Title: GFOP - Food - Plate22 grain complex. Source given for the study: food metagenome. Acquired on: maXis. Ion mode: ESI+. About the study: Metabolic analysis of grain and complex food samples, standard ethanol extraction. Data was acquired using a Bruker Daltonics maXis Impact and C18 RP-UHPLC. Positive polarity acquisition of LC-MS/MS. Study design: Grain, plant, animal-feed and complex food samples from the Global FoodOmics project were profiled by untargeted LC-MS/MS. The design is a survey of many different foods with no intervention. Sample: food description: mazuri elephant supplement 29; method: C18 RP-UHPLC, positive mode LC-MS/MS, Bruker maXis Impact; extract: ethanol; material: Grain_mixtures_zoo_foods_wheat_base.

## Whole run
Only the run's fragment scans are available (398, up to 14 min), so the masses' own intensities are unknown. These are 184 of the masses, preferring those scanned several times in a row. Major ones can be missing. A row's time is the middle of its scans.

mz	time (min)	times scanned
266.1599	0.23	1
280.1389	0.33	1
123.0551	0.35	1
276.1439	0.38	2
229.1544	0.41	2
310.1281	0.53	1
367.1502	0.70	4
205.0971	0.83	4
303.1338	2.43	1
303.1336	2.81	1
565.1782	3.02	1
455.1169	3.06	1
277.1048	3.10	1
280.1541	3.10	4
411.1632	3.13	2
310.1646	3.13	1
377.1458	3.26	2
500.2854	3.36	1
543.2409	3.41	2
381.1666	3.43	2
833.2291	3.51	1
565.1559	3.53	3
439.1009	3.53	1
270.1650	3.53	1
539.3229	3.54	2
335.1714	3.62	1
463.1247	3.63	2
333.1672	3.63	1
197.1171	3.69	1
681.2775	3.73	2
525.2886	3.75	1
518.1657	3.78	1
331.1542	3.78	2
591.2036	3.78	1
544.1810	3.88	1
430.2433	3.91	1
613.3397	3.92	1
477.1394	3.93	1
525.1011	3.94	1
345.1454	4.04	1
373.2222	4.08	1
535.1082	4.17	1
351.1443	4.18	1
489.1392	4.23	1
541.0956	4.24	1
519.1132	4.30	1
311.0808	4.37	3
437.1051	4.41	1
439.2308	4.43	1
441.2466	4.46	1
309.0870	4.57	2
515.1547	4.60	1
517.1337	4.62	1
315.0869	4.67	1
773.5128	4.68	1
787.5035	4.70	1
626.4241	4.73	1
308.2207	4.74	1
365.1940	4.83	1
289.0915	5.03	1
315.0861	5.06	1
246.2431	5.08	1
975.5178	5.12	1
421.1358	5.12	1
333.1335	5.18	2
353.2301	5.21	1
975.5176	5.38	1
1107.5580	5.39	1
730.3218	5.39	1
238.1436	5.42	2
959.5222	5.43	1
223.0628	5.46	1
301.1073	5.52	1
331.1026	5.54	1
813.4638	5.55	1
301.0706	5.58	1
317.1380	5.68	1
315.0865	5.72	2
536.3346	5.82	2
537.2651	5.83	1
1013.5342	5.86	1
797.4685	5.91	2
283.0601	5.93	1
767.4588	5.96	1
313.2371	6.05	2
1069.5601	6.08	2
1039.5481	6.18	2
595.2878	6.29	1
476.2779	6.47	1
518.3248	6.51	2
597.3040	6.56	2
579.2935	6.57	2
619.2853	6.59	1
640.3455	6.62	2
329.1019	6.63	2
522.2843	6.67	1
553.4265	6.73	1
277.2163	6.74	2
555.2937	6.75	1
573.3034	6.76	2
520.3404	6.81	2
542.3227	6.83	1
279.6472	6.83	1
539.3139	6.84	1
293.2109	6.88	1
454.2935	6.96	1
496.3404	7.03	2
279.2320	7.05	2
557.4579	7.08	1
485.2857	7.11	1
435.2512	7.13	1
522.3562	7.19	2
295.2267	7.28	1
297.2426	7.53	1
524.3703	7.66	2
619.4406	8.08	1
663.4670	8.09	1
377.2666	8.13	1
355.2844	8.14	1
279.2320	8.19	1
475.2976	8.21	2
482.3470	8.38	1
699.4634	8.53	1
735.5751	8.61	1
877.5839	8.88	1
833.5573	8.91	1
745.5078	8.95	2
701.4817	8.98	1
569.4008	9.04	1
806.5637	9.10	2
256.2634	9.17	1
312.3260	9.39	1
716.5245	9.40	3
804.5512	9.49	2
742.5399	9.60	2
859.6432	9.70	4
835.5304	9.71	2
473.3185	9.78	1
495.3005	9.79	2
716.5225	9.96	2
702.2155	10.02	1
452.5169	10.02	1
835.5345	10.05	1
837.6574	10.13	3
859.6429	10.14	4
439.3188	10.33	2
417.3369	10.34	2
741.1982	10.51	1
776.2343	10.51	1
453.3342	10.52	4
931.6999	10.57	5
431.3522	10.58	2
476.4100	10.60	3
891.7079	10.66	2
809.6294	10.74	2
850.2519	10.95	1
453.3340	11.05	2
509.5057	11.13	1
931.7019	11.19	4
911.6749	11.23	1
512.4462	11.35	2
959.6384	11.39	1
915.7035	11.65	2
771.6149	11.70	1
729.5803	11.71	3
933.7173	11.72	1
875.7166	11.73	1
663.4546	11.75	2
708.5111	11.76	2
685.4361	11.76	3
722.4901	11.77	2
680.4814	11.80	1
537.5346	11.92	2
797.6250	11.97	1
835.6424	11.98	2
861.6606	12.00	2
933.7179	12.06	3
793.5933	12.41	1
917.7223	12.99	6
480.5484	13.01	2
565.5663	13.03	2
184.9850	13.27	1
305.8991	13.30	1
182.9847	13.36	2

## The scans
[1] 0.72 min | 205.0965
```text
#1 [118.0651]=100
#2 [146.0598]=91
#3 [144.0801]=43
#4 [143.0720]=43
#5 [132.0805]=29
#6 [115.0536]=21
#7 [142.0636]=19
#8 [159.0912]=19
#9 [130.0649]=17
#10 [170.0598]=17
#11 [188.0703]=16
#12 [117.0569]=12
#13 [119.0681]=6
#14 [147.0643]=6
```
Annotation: Tryptophan, C11H12N2O2, [M+H]+, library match (level 2). SMILES NC(Cc1c[nH]c2ccccc12)C(=O)O.
Assigned peaks: 188.0703 = C11H10NO2+ | 170.0598 = C11H8NO+ | 159.0912 = C10H11N2+ tryptophan immonium | 146.0598 = C9H8NO+ | 144.0801 = C10H10N+ | 143.0720 = C10H9N+• | 132.0805 = C9H10N+ (*Cc1c[nH]c2ccccc12) | 130.0649 = C9H8N+ indolylmethyl (quinolinium) | 118.0651 = C8H8N+ (*c1c[nH]c2ccccc12) | 117.0569 = C8H7N+• | 115.0536 = C9H7+

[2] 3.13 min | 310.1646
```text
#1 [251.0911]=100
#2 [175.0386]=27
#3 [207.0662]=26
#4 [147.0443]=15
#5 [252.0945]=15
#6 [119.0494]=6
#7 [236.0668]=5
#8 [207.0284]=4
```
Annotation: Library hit: Sinapine; C16H24NO5; [M]+; COc1cc(C=CC(=O)OCC[N+](C)(C)C)cc(OC)c1O. Regioisomers cannot be ruled out by MS2.
Assigned peaks: 251.0911 = C13H15O5+ (*CCOC(=O)C=Cc1cc(OC)c(O)c(OC)c1) | 147.0443 = C9H7O2+ coumaroyl acylium | 119.0494 = C8H7O+

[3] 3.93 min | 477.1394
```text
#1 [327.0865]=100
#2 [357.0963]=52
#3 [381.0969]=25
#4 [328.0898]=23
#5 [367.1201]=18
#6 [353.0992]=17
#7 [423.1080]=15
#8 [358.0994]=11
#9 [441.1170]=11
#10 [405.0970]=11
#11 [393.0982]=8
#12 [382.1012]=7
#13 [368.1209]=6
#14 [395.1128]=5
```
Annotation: Likely COc1cc(-c2cc(=O)c3c(O)c(C4OC(CO)C(O)C(O)C4O)c(OC)cc3o2)ccc1O or a close isomer (C23H24O11, [M+H]+). Estimated probability 0.82.
Assigned peaks: 441.1170 = C23H21O9+ | 423.1080 = C23H19O8+ | 405.0970 = C23H17O7+ | 395.1128 = C22H19O7+ | 381.0969 = C21H17O7+ | 357.0963 = C19H17O7+ | 327.0865 = C18H15O6+

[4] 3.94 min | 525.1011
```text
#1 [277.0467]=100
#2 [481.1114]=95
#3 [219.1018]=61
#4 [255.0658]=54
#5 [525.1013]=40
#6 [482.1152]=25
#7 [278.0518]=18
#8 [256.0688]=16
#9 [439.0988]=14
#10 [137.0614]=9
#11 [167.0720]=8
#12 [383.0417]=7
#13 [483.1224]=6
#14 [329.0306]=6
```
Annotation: Likely Malonyldaidzin, O=C(O)CC(=O)OCC1OC(Oc2ccc3c(=O)c(-c4ccc(O)cc4)coc3c2)C(O)C(O)C1O or a close isomer (C24H22O12, [M+Na]+). Estimated probability 0.76.
Assigned peaks: 525.1013 = C24H22NaO12+ precursor | 481.1114 = C23H22NaO10+ | 439.0988 = C21H20NaO9+ | 277.0467 = C15H10NaO4+ | 255.0658 = C15H11O4+ | 219.1018 = C13H15O3+
Possible structures for C24H22O12 [M+Na]+ (probability): Malonyldaidzin, O=C(O)CC(=O)OCC1OC(Oc2ccc3c(=O)c(-c4ccc(O)cc4)coc3c2)C(O)C(O)C1O 0.21 | O=C(O)CC(=O)OCC1OC(Oc2cc(O)c3c(=O)c(-c4ccccc4)coc3c2)C(O)C(O)C1O 0.13 | other 0.66

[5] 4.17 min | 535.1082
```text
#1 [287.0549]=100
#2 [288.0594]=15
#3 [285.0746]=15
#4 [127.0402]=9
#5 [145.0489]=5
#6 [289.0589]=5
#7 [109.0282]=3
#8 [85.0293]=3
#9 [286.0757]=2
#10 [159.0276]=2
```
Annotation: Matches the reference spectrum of Luteolin 7-O-(6''-malonylglucoside). Formula C24H22O14, ion [M+H]+, structure c1(-c2ccc(O)c(O)c2)cc(=O)c2c(O)cc(OC3OC(COC(=O)CC(=O)O)C(O)C(O)C3O)cc2o1. Stereochemistry is not determined.
Assigned peaks: 287.0549 = C15H11O6+ | 145.0489 = C6H9O4+ | 109.0282 = C6H5O2+ | 85.0293 = C4H5O2+

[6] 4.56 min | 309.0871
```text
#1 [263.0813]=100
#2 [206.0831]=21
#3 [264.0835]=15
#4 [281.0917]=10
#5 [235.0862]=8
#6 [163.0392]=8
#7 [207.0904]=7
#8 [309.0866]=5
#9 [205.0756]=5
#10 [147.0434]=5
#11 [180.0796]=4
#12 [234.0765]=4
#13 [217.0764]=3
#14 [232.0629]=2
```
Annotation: [M+H]+ of C17H12N2O4, probably Flazin, O=C(O)c1cc2c([nH]c3ccccc32)c(-c2ccc(CO)o2)n1. Estimated probability 0.81.
Assigned peaks: 309.0866 = C17H13N2O4+ precursor | 281.0917 = C16H13N2O3+ | 263.0813 = C16H11N2O2+ | 235.0862 = C15H11N2O+ | 206.0831 = C14H10N2+• | 205.0756 = C14H9N2+ | 163.0392 = C9H7O3+ | 147.0434 = C9H7O2+
Possible structures for C17H12N2O4 [M+H]+ (probability): Flazin, O=C(O)c1cc2c([nH]c3ccccc32)c(-c2ccc(CO)o2)n1 0.81 | other 0.19

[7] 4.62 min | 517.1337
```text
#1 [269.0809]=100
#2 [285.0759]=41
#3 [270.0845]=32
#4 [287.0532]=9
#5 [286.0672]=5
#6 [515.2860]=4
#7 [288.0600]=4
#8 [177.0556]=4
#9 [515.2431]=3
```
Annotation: Tentatively 6'-Malonyl Ononin, COc1ccc(-c2coc3cc(OC4OC(COC(=O)CC(=O)O)C(O)C(O)C4O)ccc3c2=O)cc1 or a related isomer (C25H24O12, [M+H]+). Estimated probability 0.55.
Assigned peaks: 285.0759 = C16H13O5+ | 269.0809 = C16H13O4+

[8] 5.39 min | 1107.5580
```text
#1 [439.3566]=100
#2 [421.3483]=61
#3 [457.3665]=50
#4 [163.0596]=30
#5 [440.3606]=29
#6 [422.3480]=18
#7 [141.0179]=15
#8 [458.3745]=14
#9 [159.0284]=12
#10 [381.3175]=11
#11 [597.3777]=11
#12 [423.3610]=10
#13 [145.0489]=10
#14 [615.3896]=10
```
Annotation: Tentatively CC1(C)CC2C3=CCC4C5(C)CCC(OC6OC(C(=O)O)C(O)C(O)C6OC6OC(CO)C(O)C(O)C6O)C(C)(CO)C5CCC4(C)C3(C)CCC2(C)C(OC2OCC(O)C(O)C2OC2OC(CO)C(O)C(O)C2O)C1O or a related isomer (C53H86O24, [M+H]+). Estimated probability 0.53. Class: Organooxygen compounds.
Assigned peaks: 615.3896 = C36H55O8+ | 458.3745 = C30H50O3+• | 457.3665 = C30H49O3+ | 439.3566 = C30H47O2+ | 423.3610 = C30H47O+ | 163.0596 = C6H11O5+ | 159.0284 = C6H7O5+ | 145.0489 = C6H9O4+ | 141.0179 = C6H5O4+

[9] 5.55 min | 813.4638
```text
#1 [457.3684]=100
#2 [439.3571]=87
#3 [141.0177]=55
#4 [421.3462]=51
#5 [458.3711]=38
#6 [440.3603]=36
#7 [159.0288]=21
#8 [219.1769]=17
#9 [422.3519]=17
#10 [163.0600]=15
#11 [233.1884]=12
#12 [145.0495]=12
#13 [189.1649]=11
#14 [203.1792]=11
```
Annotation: Tentatively Kudzusaponin SA1, CC1(C)CC2C3=CCC4C5(C)CCC(OC6OC(C(=O)O)C(O)C(O)C6OC6OC(CO)C(O)C(O)C6O)C(C)(CO)C5CCC4(C)C3(C)CCC2(C)C(O)C1O or a related isomer (C42H68O15, [M+H]+). Estimated probability 0.52.
Assigned peaks: 457.3684 = C30H49O3+ | 439.3571 = C30H47O2+ | 421.3462 = C30H45O+ | 203.1792 = C15H23+ | 163.0600 = C6H11O5+ | 159.0288 = C6H7O5+ | 145.0495 = C6H9O4+ | 141.0177 = C6H5O4+
Possible structures for C42H68O15 [M+H]+ (probability): Kudzusaponin SA1, CC1(C)CC2C3=CCC4C5(C)CCC(OC6OC(C(=O)O)C(O)C(O)C6OC6OC(CO)C(O)C(O)C6O)C(C)(CO)C5CCC4(C)C3(C)CCC2(C)C(O)C1O 0.35 | CC1(CO)CCC2(CO)C(O)CC3(C)C(=CCC4C5(C)CCC(OC6OC(C(=O)O)C(O)C(OC7OC(CO)C(O)C(O)C7O)C6O)C(C)(C)C5CCC43C)C2C1 0.04 | CC1(CO)CC(O)C2(C)CCC3(C)C(=CCC4C5(C)CCC(OC6OC(C(=O)O)C(O)C(O)C6OC6OC(CO)C(O)C(O)C6O)C(C)(CO)C5CCC43C)C2C1 0.04 | other 0.57

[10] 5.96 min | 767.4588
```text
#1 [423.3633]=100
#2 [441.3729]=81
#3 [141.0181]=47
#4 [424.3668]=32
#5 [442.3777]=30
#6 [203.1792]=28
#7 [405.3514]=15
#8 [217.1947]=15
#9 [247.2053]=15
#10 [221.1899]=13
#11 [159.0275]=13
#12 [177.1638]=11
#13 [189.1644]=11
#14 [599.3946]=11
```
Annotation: Likely Soyasaponin IV, CC1(C)CC(O)C2(C)CCC3(C)C(=CCC4C5(C)CCC(OC6OC(C(=O)O)C(O)C(O)C6OC6OCC(O)C(O)C6O)C(C)(CO)C5CCC43C)C2C1 or a close isomer (C41H66O13, [M+H]+). Estimated probability 0.85.
Assigned peaks: 599.3946 = C36H55O7+ | 441.3729 = C30H49O2+ | 423.3633 = C30H47O+ | 405.3514 = C30H45+ | 247.2053 = C17H27O+ | 221.1899 = C15H25O+ | 217.1947 = C16H25+ | 203.1792 = C15H23+ | 189.1644 = C14H21+ | 177.1638 = C13H21+ | 141.0181 = C6H5O4+
Possible structures for C41H66O13 [M+H]+ (probability): Soyasaponin IV, CC1(C)CC(O)C2(C)CCC3(C)C(=CCC4C5(C)CCC(OC6OC(C(=O)O)C(O)C(O)C6OC6OCC(O)C(O)C6O)C(C)(CO)C5CCC43C)C2C1 0.31 | CC1(C)CC(O)C2(C)CCC3(C)C(=CCC4C5(C)CCC(OC6OC(C(=O)O)C(O)C(O)C6OC6OC(CO)C(O)C6O)C(C)(CO)C5CCC43C)C2C1 0.05 | other 0.64

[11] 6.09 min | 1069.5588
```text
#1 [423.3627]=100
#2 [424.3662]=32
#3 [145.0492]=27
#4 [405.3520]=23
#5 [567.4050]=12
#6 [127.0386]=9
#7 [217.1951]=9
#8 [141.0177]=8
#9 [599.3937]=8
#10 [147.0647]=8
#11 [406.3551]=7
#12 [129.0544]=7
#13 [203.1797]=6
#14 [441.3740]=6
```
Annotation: Likely Soyasaponin bg, CC1=C(O)C(=O)CC(OC2CC(C)(C)CC3C4=CCC5C6(C)CCC(OC7OC(C(=O)O)C(O)C(O)C7OC7OC(CO)C(O)C(O)C7OC7OC(C)C(O)C(O)C7O)C(C)(CO)C6CCC5(C)C4(C)CCC23C)O1 or a close isomer (C54H84O21, [M+H]+). Estimated probability 0.72.
Assigned peaks: 599.3937 = C36H55O7+ | 441.3740 = C30H49O2+ | 423.3627 = C30H47O+ | 405.3520 = C30H45+ | 217.1951 = C16H25+ | 203.1797 = C15H23+ | 147.0647 = C6H11O4+ | 145.0492 = C6H9O4+ | 141.0177 = C6H5O4+ | 129.0544 = C6H9O3+ | 127.0386 = C6H7O3+

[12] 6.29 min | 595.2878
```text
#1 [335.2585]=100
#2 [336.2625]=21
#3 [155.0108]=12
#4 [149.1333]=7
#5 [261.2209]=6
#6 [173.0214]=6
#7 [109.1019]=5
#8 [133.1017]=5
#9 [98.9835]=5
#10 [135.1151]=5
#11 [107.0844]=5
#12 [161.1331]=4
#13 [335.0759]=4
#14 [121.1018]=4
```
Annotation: Likely the lipid LPI 18:3 (C27H47O12P, [M+H]+). Estimated probability 0.77.
Assigned peaks: 335.2585 = C21H35O3+ | 261.2209 = C18H29O+ | 173.0214 = C3H10O6P+ | 161.1331 = C12H17+ | 155.0108 = C3H8O5P+ | 149.1333 = C11H17+ | 133.1017 = C10H13+ | 109.1019 = C8H13+ | 98.9835 = H4O4P+

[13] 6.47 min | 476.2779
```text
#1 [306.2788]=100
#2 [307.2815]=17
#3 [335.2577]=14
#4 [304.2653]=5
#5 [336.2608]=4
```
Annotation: Likely the lipid LPE 18:3 (C23H42NO7P, [M+H]+). Estimated probability 0.85.
Assigned peaks: 335.2577 = C21H35O3+ | 306.2788 = C20H36NO+

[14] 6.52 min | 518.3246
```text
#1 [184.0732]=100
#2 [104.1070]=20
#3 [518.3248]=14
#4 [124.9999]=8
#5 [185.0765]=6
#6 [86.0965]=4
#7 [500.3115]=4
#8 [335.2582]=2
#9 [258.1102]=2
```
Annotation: Fragments are those of a lysophosphatidylcholine. Mass fits LPC 18:3, C26H48NO7P, as [M+H]+. Double-bond position and branching are not determined.
Assigned peaks: 518.3248 = C26H49NO7P+ precursor | 184.0732 = C5H15NO4P+ | 124.9999 = C2H6O4P+ | 104.1070 = C5H14NO+

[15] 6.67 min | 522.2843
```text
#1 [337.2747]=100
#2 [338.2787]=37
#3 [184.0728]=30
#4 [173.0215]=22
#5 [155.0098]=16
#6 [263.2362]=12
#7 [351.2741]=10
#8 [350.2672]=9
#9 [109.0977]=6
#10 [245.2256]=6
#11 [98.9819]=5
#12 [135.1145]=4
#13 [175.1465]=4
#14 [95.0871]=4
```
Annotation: Likely the lipid LPS 18:2 (C24H44NO9P, [M+H]+). Estimated probability 0.71.
Assigned peaks: 351.2741 = C18H39O6+ | 337.2747 = C21H37O3+ | 263.2362 = C18H31O+ | 245.2256 = C18H29+ | 184.0728 = C5H15NO4P+ | 173.0215 = C3H10O6P+ | 155.0098 = C3H8O5P+

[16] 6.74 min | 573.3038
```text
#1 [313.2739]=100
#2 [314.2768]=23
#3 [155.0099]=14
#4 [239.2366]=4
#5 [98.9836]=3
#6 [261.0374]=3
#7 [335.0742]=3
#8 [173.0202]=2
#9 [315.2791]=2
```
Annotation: Likely the lipid LPI 16:0 (C25H49O12P, [M+H]+). Estimated probability 0.90.
Assigned peaks: 313.2739 = C19H37O3+ | 155.0099 = C3H8O5P+

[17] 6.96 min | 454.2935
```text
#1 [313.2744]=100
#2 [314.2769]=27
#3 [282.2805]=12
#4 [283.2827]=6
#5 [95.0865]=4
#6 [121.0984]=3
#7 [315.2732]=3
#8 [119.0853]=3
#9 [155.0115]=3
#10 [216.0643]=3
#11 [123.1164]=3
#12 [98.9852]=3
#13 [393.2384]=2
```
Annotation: Level 3: LPE 16:0 | C21H44NO7P | [M+H]+.
Assigned peaks: 313.2744 = C19H37O3+

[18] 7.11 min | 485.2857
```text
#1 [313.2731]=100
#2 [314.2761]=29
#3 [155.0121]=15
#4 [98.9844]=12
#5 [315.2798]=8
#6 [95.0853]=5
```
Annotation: Likely the lipid LPG 16:0 (C22H45O9P, [M+H]+). Estimated probability 0.89.
Assigned peaks: 313.2731 = C19H37O3+ | 98.9844 = H4O4P+ | 95.0853 = C7H11+

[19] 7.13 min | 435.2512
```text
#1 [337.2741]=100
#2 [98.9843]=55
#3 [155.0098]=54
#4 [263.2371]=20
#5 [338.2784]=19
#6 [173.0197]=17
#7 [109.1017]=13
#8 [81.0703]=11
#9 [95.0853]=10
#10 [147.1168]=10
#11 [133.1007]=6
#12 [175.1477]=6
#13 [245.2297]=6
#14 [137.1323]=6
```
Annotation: A weak lead: LPA 18:2, C21H39O7P, [M+H]+. Estimated probability 0.58.
Assigned peaks: 337.2741 = C21H37O3+ | 263.2371 = C18H31O+ | 175.1477 = C13H19+ | 155.0098 = C3H8O5P+ | 147.1168 = C11H15+ | 137.1323 = C10H17+ | 133.1007 = C10H13+ | 109.1017 = C8H13+ | 98.9843 = H4O4P+ | 95.0853 = C7H11+ | 81.0703 = C6H9+

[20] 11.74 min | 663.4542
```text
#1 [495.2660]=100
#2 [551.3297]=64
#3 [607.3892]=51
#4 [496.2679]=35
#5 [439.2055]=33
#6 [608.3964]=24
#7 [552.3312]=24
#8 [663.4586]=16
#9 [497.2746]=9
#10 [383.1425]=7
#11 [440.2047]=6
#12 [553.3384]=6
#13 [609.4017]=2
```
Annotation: Neutral formula C42H63O4P ([M+H]+); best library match Tris(2,4-di-tert-butylphenyl)phosphate, SMILES CC(C)(C)c1ccc(OP(=O)(Oc2ccc(C(C)(C)C)cc2C(C)(C)C)Oc2ccc(C(C)(C)C)cc2C(C)(C)C)c(C(C)(C)C)c1. Stereochemistry is not determined.
Assigned peaks: 663.4586 = C42H64O4P+ precursor | 607.3892 = C38H56O4P+ | 551.3297 = C34H48O4P+ | 495.2660 = C30H40O4P+

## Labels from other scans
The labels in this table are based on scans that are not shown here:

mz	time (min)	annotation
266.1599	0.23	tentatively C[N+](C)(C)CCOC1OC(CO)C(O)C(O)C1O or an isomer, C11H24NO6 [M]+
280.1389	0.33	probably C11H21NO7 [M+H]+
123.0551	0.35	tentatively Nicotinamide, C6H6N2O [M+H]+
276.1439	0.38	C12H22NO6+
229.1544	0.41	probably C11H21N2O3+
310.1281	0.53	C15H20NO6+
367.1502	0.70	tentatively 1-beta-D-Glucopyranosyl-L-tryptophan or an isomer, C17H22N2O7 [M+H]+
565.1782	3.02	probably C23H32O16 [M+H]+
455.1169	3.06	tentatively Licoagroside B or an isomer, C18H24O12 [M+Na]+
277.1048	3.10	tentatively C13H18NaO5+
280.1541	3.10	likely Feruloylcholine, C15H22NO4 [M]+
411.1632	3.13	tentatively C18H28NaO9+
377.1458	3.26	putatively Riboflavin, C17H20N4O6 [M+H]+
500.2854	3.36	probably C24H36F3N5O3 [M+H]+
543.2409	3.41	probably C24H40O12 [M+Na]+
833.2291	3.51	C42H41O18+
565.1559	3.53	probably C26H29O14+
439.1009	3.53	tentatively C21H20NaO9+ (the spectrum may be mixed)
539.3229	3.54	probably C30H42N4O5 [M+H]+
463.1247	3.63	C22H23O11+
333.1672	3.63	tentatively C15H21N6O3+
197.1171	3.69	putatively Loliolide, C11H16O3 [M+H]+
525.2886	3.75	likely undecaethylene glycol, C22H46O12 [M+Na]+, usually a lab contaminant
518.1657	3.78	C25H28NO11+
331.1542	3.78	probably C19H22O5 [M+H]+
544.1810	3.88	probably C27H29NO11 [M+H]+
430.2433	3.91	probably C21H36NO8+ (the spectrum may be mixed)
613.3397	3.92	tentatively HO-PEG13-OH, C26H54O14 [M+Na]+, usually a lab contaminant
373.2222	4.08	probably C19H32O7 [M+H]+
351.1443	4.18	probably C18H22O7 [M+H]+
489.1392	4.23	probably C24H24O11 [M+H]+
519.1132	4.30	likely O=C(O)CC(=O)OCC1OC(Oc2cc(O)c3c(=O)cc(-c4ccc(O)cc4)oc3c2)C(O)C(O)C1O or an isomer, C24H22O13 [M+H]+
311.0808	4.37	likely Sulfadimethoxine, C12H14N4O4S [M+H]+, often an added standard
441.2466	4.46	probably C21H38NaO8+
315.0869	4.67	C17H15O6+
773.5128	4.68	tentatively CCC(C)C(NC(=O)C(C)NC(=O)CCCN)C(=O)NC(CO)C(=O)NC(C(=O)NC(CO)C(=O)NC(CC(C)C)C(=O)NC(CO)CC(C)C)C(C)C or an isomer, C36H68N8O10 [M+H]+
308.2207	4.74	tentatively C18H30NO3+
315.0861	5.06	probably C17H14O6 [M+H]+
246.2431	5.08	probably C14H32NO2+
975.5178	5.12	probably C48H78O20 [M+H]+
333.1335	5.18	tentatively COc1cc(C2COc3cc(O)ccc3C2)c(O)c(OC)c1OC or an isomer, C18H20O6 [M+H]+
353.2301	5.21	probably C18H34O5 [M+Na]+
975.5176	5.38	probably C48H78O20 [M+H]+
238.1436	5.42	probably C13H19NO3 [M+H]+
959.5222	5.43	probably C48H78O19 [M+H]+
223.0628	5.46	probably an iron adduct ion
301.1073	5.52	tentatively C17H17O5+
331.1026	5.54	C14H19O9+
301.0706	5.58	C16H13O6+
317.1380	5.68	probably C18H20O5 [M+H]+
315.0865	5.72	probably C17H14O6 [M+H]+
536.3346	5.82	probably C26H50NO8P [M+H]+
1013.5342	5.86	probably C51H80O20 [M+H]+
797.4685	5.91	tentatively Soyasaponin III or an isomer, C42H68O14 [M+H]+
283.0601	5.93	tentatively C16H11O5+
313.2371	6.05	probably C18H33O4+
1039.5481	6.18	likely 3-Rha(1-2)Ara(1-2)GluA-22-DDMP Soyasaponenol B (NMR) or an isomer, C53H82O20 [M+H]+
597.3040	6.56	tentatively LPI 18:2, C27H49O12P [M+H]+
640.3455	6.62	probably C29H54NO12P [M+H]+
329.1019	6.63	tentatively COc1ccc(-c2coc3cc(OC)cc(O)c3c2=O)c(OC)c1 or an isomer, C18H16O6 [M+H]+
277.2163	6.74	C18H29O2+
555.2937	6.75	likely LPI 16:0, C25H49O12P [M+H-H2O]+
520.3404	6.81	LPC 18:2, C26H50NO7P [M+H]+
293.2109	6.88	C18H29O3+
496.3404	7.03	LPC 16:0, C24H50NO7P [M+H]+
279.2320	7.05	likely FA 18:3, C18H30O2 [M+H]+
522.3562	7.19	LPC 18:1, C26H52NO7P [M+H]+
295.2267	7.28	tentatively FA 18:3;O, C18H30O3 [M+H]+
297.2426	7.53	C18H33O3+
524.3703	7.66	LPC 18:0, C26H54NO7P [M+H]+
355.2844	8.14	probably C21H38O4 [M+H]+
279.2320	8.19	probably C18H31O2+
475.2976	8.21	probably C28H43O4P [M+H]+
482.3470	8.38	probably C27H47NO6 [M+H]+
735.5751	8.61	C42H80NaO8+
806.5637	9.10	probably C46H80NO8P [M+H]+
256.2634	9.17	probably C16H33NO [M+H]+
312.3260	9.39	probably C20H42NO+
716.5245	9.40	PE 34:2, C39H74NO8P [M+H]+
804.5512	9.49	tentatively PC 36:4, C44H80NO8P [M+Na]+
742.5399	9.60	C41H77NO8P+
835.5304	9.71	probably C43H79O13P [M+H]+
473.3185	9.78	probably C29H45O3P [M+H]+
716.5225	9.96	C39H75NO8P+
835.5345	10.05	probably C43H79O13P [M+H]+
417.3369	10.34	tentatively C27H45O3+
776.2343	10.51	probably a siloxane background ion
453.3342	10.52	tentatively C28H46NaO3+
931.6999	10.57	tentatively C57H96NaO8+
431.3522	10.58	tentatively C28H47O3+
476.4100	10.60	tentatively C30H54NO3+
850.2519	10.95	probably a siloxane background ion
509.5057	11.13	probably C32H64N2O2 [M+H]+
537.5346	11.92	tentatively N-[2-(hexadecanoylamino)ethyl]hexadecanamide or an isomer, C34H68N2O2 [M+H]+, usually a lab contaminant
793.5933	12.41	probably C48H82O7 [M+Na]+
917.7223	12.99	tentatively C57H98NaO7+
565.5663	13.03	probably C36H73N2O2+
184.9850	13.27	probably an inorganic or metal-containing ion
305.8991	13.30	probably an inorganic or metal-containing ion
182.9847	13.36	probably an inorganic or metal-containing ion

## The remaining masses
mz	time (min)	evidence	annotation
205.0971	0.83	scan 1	putatively Tryptophan, C11H12N2O2 [M+H]+
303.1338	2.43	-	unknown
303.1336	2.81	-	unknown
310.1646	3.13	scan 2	putatively Sinapine, C16H24NO5 [M]+
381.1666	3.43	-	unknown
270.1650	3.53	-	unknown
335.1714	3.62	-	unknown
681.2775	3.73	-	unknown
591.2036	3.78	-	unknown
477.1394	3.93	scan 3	likely COc1cc(-c2cc(=O)c3c(O)c(C4OC(CO)C(O)C(O)C4O)c(OC)cc3o2)ccc1O or an isomer, C23H24O11 [M+H]+
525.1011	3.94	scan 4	likely Malonyldaidzin or an isomer, C24H22O12 [M+Na]+
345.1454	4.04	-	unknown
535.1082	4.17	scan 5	putatively Luteolin 7-O-(6''-malonylglucoside) or an isomer, C24H22O14 [M+H]+
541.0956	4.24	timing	probably [M+Na]+ of the molecule that gives 519.1132 (C24H22O13)
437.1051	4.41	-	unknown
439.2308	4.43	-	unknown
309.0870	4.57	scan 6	likely Flazin, C17H12N2O4 [M+H]+
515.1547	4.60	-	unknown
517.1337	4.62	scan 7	tentatively 6'-Malonyl Ononin or an isomer, C25H24O12 [M+H]+
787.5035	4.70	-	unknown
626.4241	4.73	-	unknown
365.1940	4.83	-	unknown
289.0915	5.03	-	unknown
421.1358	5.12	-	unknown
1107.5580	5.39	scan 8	tentatively CC1(C)CC2C3=CCC4C5(C)CCC(OC6OC(C(=O)O)C(O)C(O)C6OC6OC(CO)C(O)C(O)C6O)C(C)(CO)C5CCC4(C)C3(C)CCC2(C)C(OC2OCC(O)C(O)C2OC2OC(CO)C(O)C(O)C2O)C1O or an isomer, C53H86O24 [M+H]+
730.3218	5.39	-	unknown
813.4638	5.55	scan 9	tentatively Kudzusaponin SA1 or an isomer, C42H68O15 [M+H]+
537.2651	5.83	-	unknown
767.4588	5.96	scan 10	likely Soyasaponin IV or an isomer, C41H66O13 [M+H]+
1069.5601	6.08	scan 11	likely Soyasaponin bg or an isomer, C54H84O21 [M+H]+
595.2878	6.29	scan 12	likely LPI 18:3, C27H47O12P [M+H]+
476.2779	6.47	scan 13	likely LPE 18:3, C23H42NO7P [M+H]+
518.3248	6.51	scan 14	LPC 18:3, C26H48NO7P [M+H]+
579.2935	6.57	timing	probably [M+H-H2O]+ of the molecule that gives 597.3040 (tentatively LPI 18:2)
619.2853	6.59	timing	probably [M+Na]+ of the molecule that gives 597.3040 (tentatively LPI 18:2)
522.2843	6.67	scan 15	likely LPS 18:2, C24H44NO9P [M+H]+
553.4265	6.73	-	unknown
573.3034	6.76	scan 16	likely LPI 16:0, C25H49O12P [M+H]+
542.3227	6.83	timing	probably [M+Na]+ of the molecule that gives 520.3404 (LPC 18:2)
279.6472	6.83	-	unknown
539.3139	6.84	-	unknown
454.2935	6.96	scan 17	LPE 16:0, C21H44NO7P [M+H]+
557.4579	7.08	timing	probably [2M+H]+ of the molecule that gives 279.2320 (likely FA 18:3)
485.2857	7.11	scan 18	likely LPG 16:0, C22H45O9P [M+H]+
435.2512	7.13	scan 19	tentatively LPA 18:2, C21H39O7P [M+H]+
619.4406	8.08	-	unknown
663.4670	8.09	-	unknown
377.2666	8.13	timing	probably [M+Na]+ of the molecule that gives 355.2844 (C21H38O4)
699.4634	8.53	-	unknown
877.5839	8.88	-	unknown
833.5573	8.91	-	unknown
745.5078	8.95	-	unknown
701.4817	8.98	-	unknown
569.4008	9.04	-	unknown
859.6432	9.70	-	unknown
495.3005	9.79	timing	probably [M+Na]+ of the molecule that gives 473.3185 (C29H45O3P)
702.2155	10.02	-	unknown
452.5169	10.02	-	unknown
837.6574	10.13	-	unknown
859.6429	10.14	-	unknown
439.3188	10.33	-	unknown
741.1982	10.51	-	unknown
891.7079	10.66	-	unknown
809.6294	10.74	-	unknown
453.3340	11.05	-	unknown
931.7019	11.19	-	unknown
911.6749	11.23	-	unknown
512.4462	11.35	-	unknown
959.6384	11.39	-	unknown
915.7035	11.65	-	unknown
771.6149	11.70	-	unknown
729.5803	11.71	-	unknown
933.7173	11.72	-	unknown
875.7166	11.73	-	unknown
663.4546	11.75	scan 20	putatively Tris(2,4-di-tert-butylphenyl)phosphate, C42H63O4P [M+H]+, usually a lab contaminant
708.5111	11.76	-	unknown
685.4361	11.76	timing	probably [M+Na]+ of the molecule that gives 663.4546 (putatively Tris(2,4-di-tert-butylphenyl)phosphate), usually a lab contaminant
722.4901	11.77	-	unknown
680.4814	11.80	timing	probably [M+NH4]+ of the molecule that gives 663.4546 (putatively Tris(2,4-di-tert-butylphenyl)phosphate), usually a lab contaminant
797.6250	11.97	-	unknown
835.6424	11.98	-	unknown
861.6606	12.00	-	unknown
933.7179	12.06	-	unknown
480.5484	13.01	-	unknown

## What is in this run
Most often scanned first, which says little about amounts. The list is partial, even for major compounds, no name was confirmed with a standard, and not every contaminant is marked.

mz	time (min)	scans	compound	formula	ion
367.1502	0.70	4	tentatively 1-beta-D-Glucopyranosyl-L-tryptophan or an isomer	C17H22N2O7	[M+H]+
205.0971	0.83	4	putatively Tryptophan	C11H12N2O2	[M+H]+
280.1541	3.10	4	likely Feruloylcholine	C15H22NO4	[M]+
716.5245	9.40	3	PE 34:2	C39H74NO8P	[M+H]+
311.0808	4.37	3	likely Sulfadimethoxine, often an added standard	C12H14N4O4S	[M+H]+
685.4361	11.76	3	putatively Tris(2,4-di-tert-butylphenyl)phosphate, usually a lab contaminant	C42H63O4P	probably [M+Na]+
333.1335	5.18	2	tentatively COc1cc(C2COc3cc(O)ccc3C2)c(O)c(OC)c1OC or an isomer	C18H20O6	[M+H]+
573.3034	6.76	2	likely LPI 16:0	C25H49O12P	[M+H]+
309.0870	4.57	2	likely Flazin	C17H12N2O4	[M+H]+
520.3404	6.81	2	LPC 18:2	C26H50NO7P	[M+H]+
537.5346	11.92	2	tentatively N-[2-(hexadecanoylamino)ethyl]hexadecanamide or an isomer, usually a lab contaminant	C34H68N2O2	[M+H]+
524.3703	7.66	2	LPC 18:0	C26H54NO7P	[M+H]+
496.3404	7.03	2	LPC 16:0	C24H50NO7P	[M+H]+
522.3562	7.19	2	LPC 18:1	C26H52NO7P	[M+H]+
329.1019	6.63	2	tentatively COc1ccc(-c2coc3cc(OC)cc(O)c3c2=O)c(OC)c1 or an isomer	C18H16O6	[M+H]+
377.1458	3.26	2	putatively Riboflavin	C17H20N4O6	[M+H]+
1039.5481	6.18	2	likely 3-Rha(1-2)Ara(1-2)GluA-22-DDMP Soyasaponenol B (NMR) or an isomer	C53H82O20	[M+H]+
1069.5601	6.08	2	likely Soyasaponin bg or an isomer	C54H84O21	[M+H]+
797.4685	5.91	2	tentatively Soyasaponin III or an isomer	C42H68O14	[M+H]+
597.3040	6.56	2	tentatively LPI 18:2	C27H49O12P	[M+H]+
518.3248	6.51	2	LPC 18:3	C26H48NO7P	[M+H]+
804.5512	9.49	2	tentatively PC 36:4	C44H80NO8P	[M+Na]+
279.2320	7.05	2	likely FA 18:3	C18H30O2	[M+H]+
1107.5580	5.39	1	tentatively CC1(C)CC2C3=CCC4C5(C)CCC(OC6OC(C(=O)O)C(O)C(O)C6OC6OC(CO)C(O)C(O)C6O)C(C)(CO)C5CCC4(C)C3(C)CCC2(C)C(OC2OCC(O)C(O)C2OC2OC(CO)C(O)C(O)C2O)C1O or an isomer	C53H86O24	[M+H]+
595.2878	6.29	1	likely LPI 18:3	C27H47O12P	[M+H]+
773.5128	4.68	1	tentatively CCC(C)C(NC(=O)C(C)NC(=O)CCCN)C(=O)NC(CO)C(=O)NC(C(=O)NC(CO)C(=O)NC(CC(C)C)C(=O)NC(CO)CC(C)C)C(C)C or an isomer	C36H68N8O10	[M+H]+
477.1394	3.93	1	likely COc1cc(-c2cc(=O)c3c(O)c(C4OC(CO)C(O)C(O)C4O)c(OC)cc3o2)ccc1O or an isomer	C23H24O11	[M+H]+
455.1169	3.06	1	tentatively Licoagroside B or an isomer	C18H24O12	[M+Na]+
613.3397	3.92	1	tentatively HO-PEG13-OH, usually a lab contaminant	C26H54O14	[M+Na]+
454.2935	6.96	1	LPE 16:0	C21H44NO7P	[M+H]+
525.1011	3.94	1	likely Malonyldaidzin or an isomer	C24H22O12	[M+Na]+
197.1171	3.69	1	putatively Loliolide	C11H16O3	[M+H]+
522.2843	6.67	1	likely LPS 18:2	C24H44NO9P	[M+H]+
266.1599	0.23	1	tentatively C[N+](C)(C)CCOC1OC(CO)C(O)C(O)C1O or an isomer	C11H24NO6	[M]+
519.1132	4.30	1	likely O=C(O)CC(=O)OCC1OC(Oc2cc(O)c3c(=O)cc(-c4ccc(O)cc4)oc3c2)C(O)C(O)C1O or an isomer	C24H22O13	[M+H]+
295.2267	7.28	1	tentatively FA 18:3;O	C18H30O3	[M+H]+
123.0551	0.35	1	tentatively Nicotinamide	C6H6N2O	[M+H]+
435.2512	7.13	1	tentatively LPA 18:2	C21H39O7P	[M+H]+
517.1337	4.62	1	tentatively 6'-Malonyl Ononin or an isomer	C25H24O12	[M+H]+
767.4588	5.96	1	likely Soyasaponin IV or an isomer	C41H66O13	[M+H]+
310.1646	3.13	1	putatively Sinapine	C16H24NO5	[M]+
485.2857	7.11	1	likely LPG 16:0	C22H45O9P	[M+H]+
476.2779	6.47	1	likely LPE 18:3	C23H42NO7P	[M+H]+
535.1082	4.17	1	putatively Luteolin 7-O-(6''-malonylglucoside) or an isomer	C24H22O14	[M+H]+
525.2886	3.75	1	likely undecaethylene glycol, usually a lab contaminant	C22H46O12	[M+Na]+
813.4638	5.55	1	tentatively Kudzusaponin SA1 or an isomer	C42H68O15	[M+H]+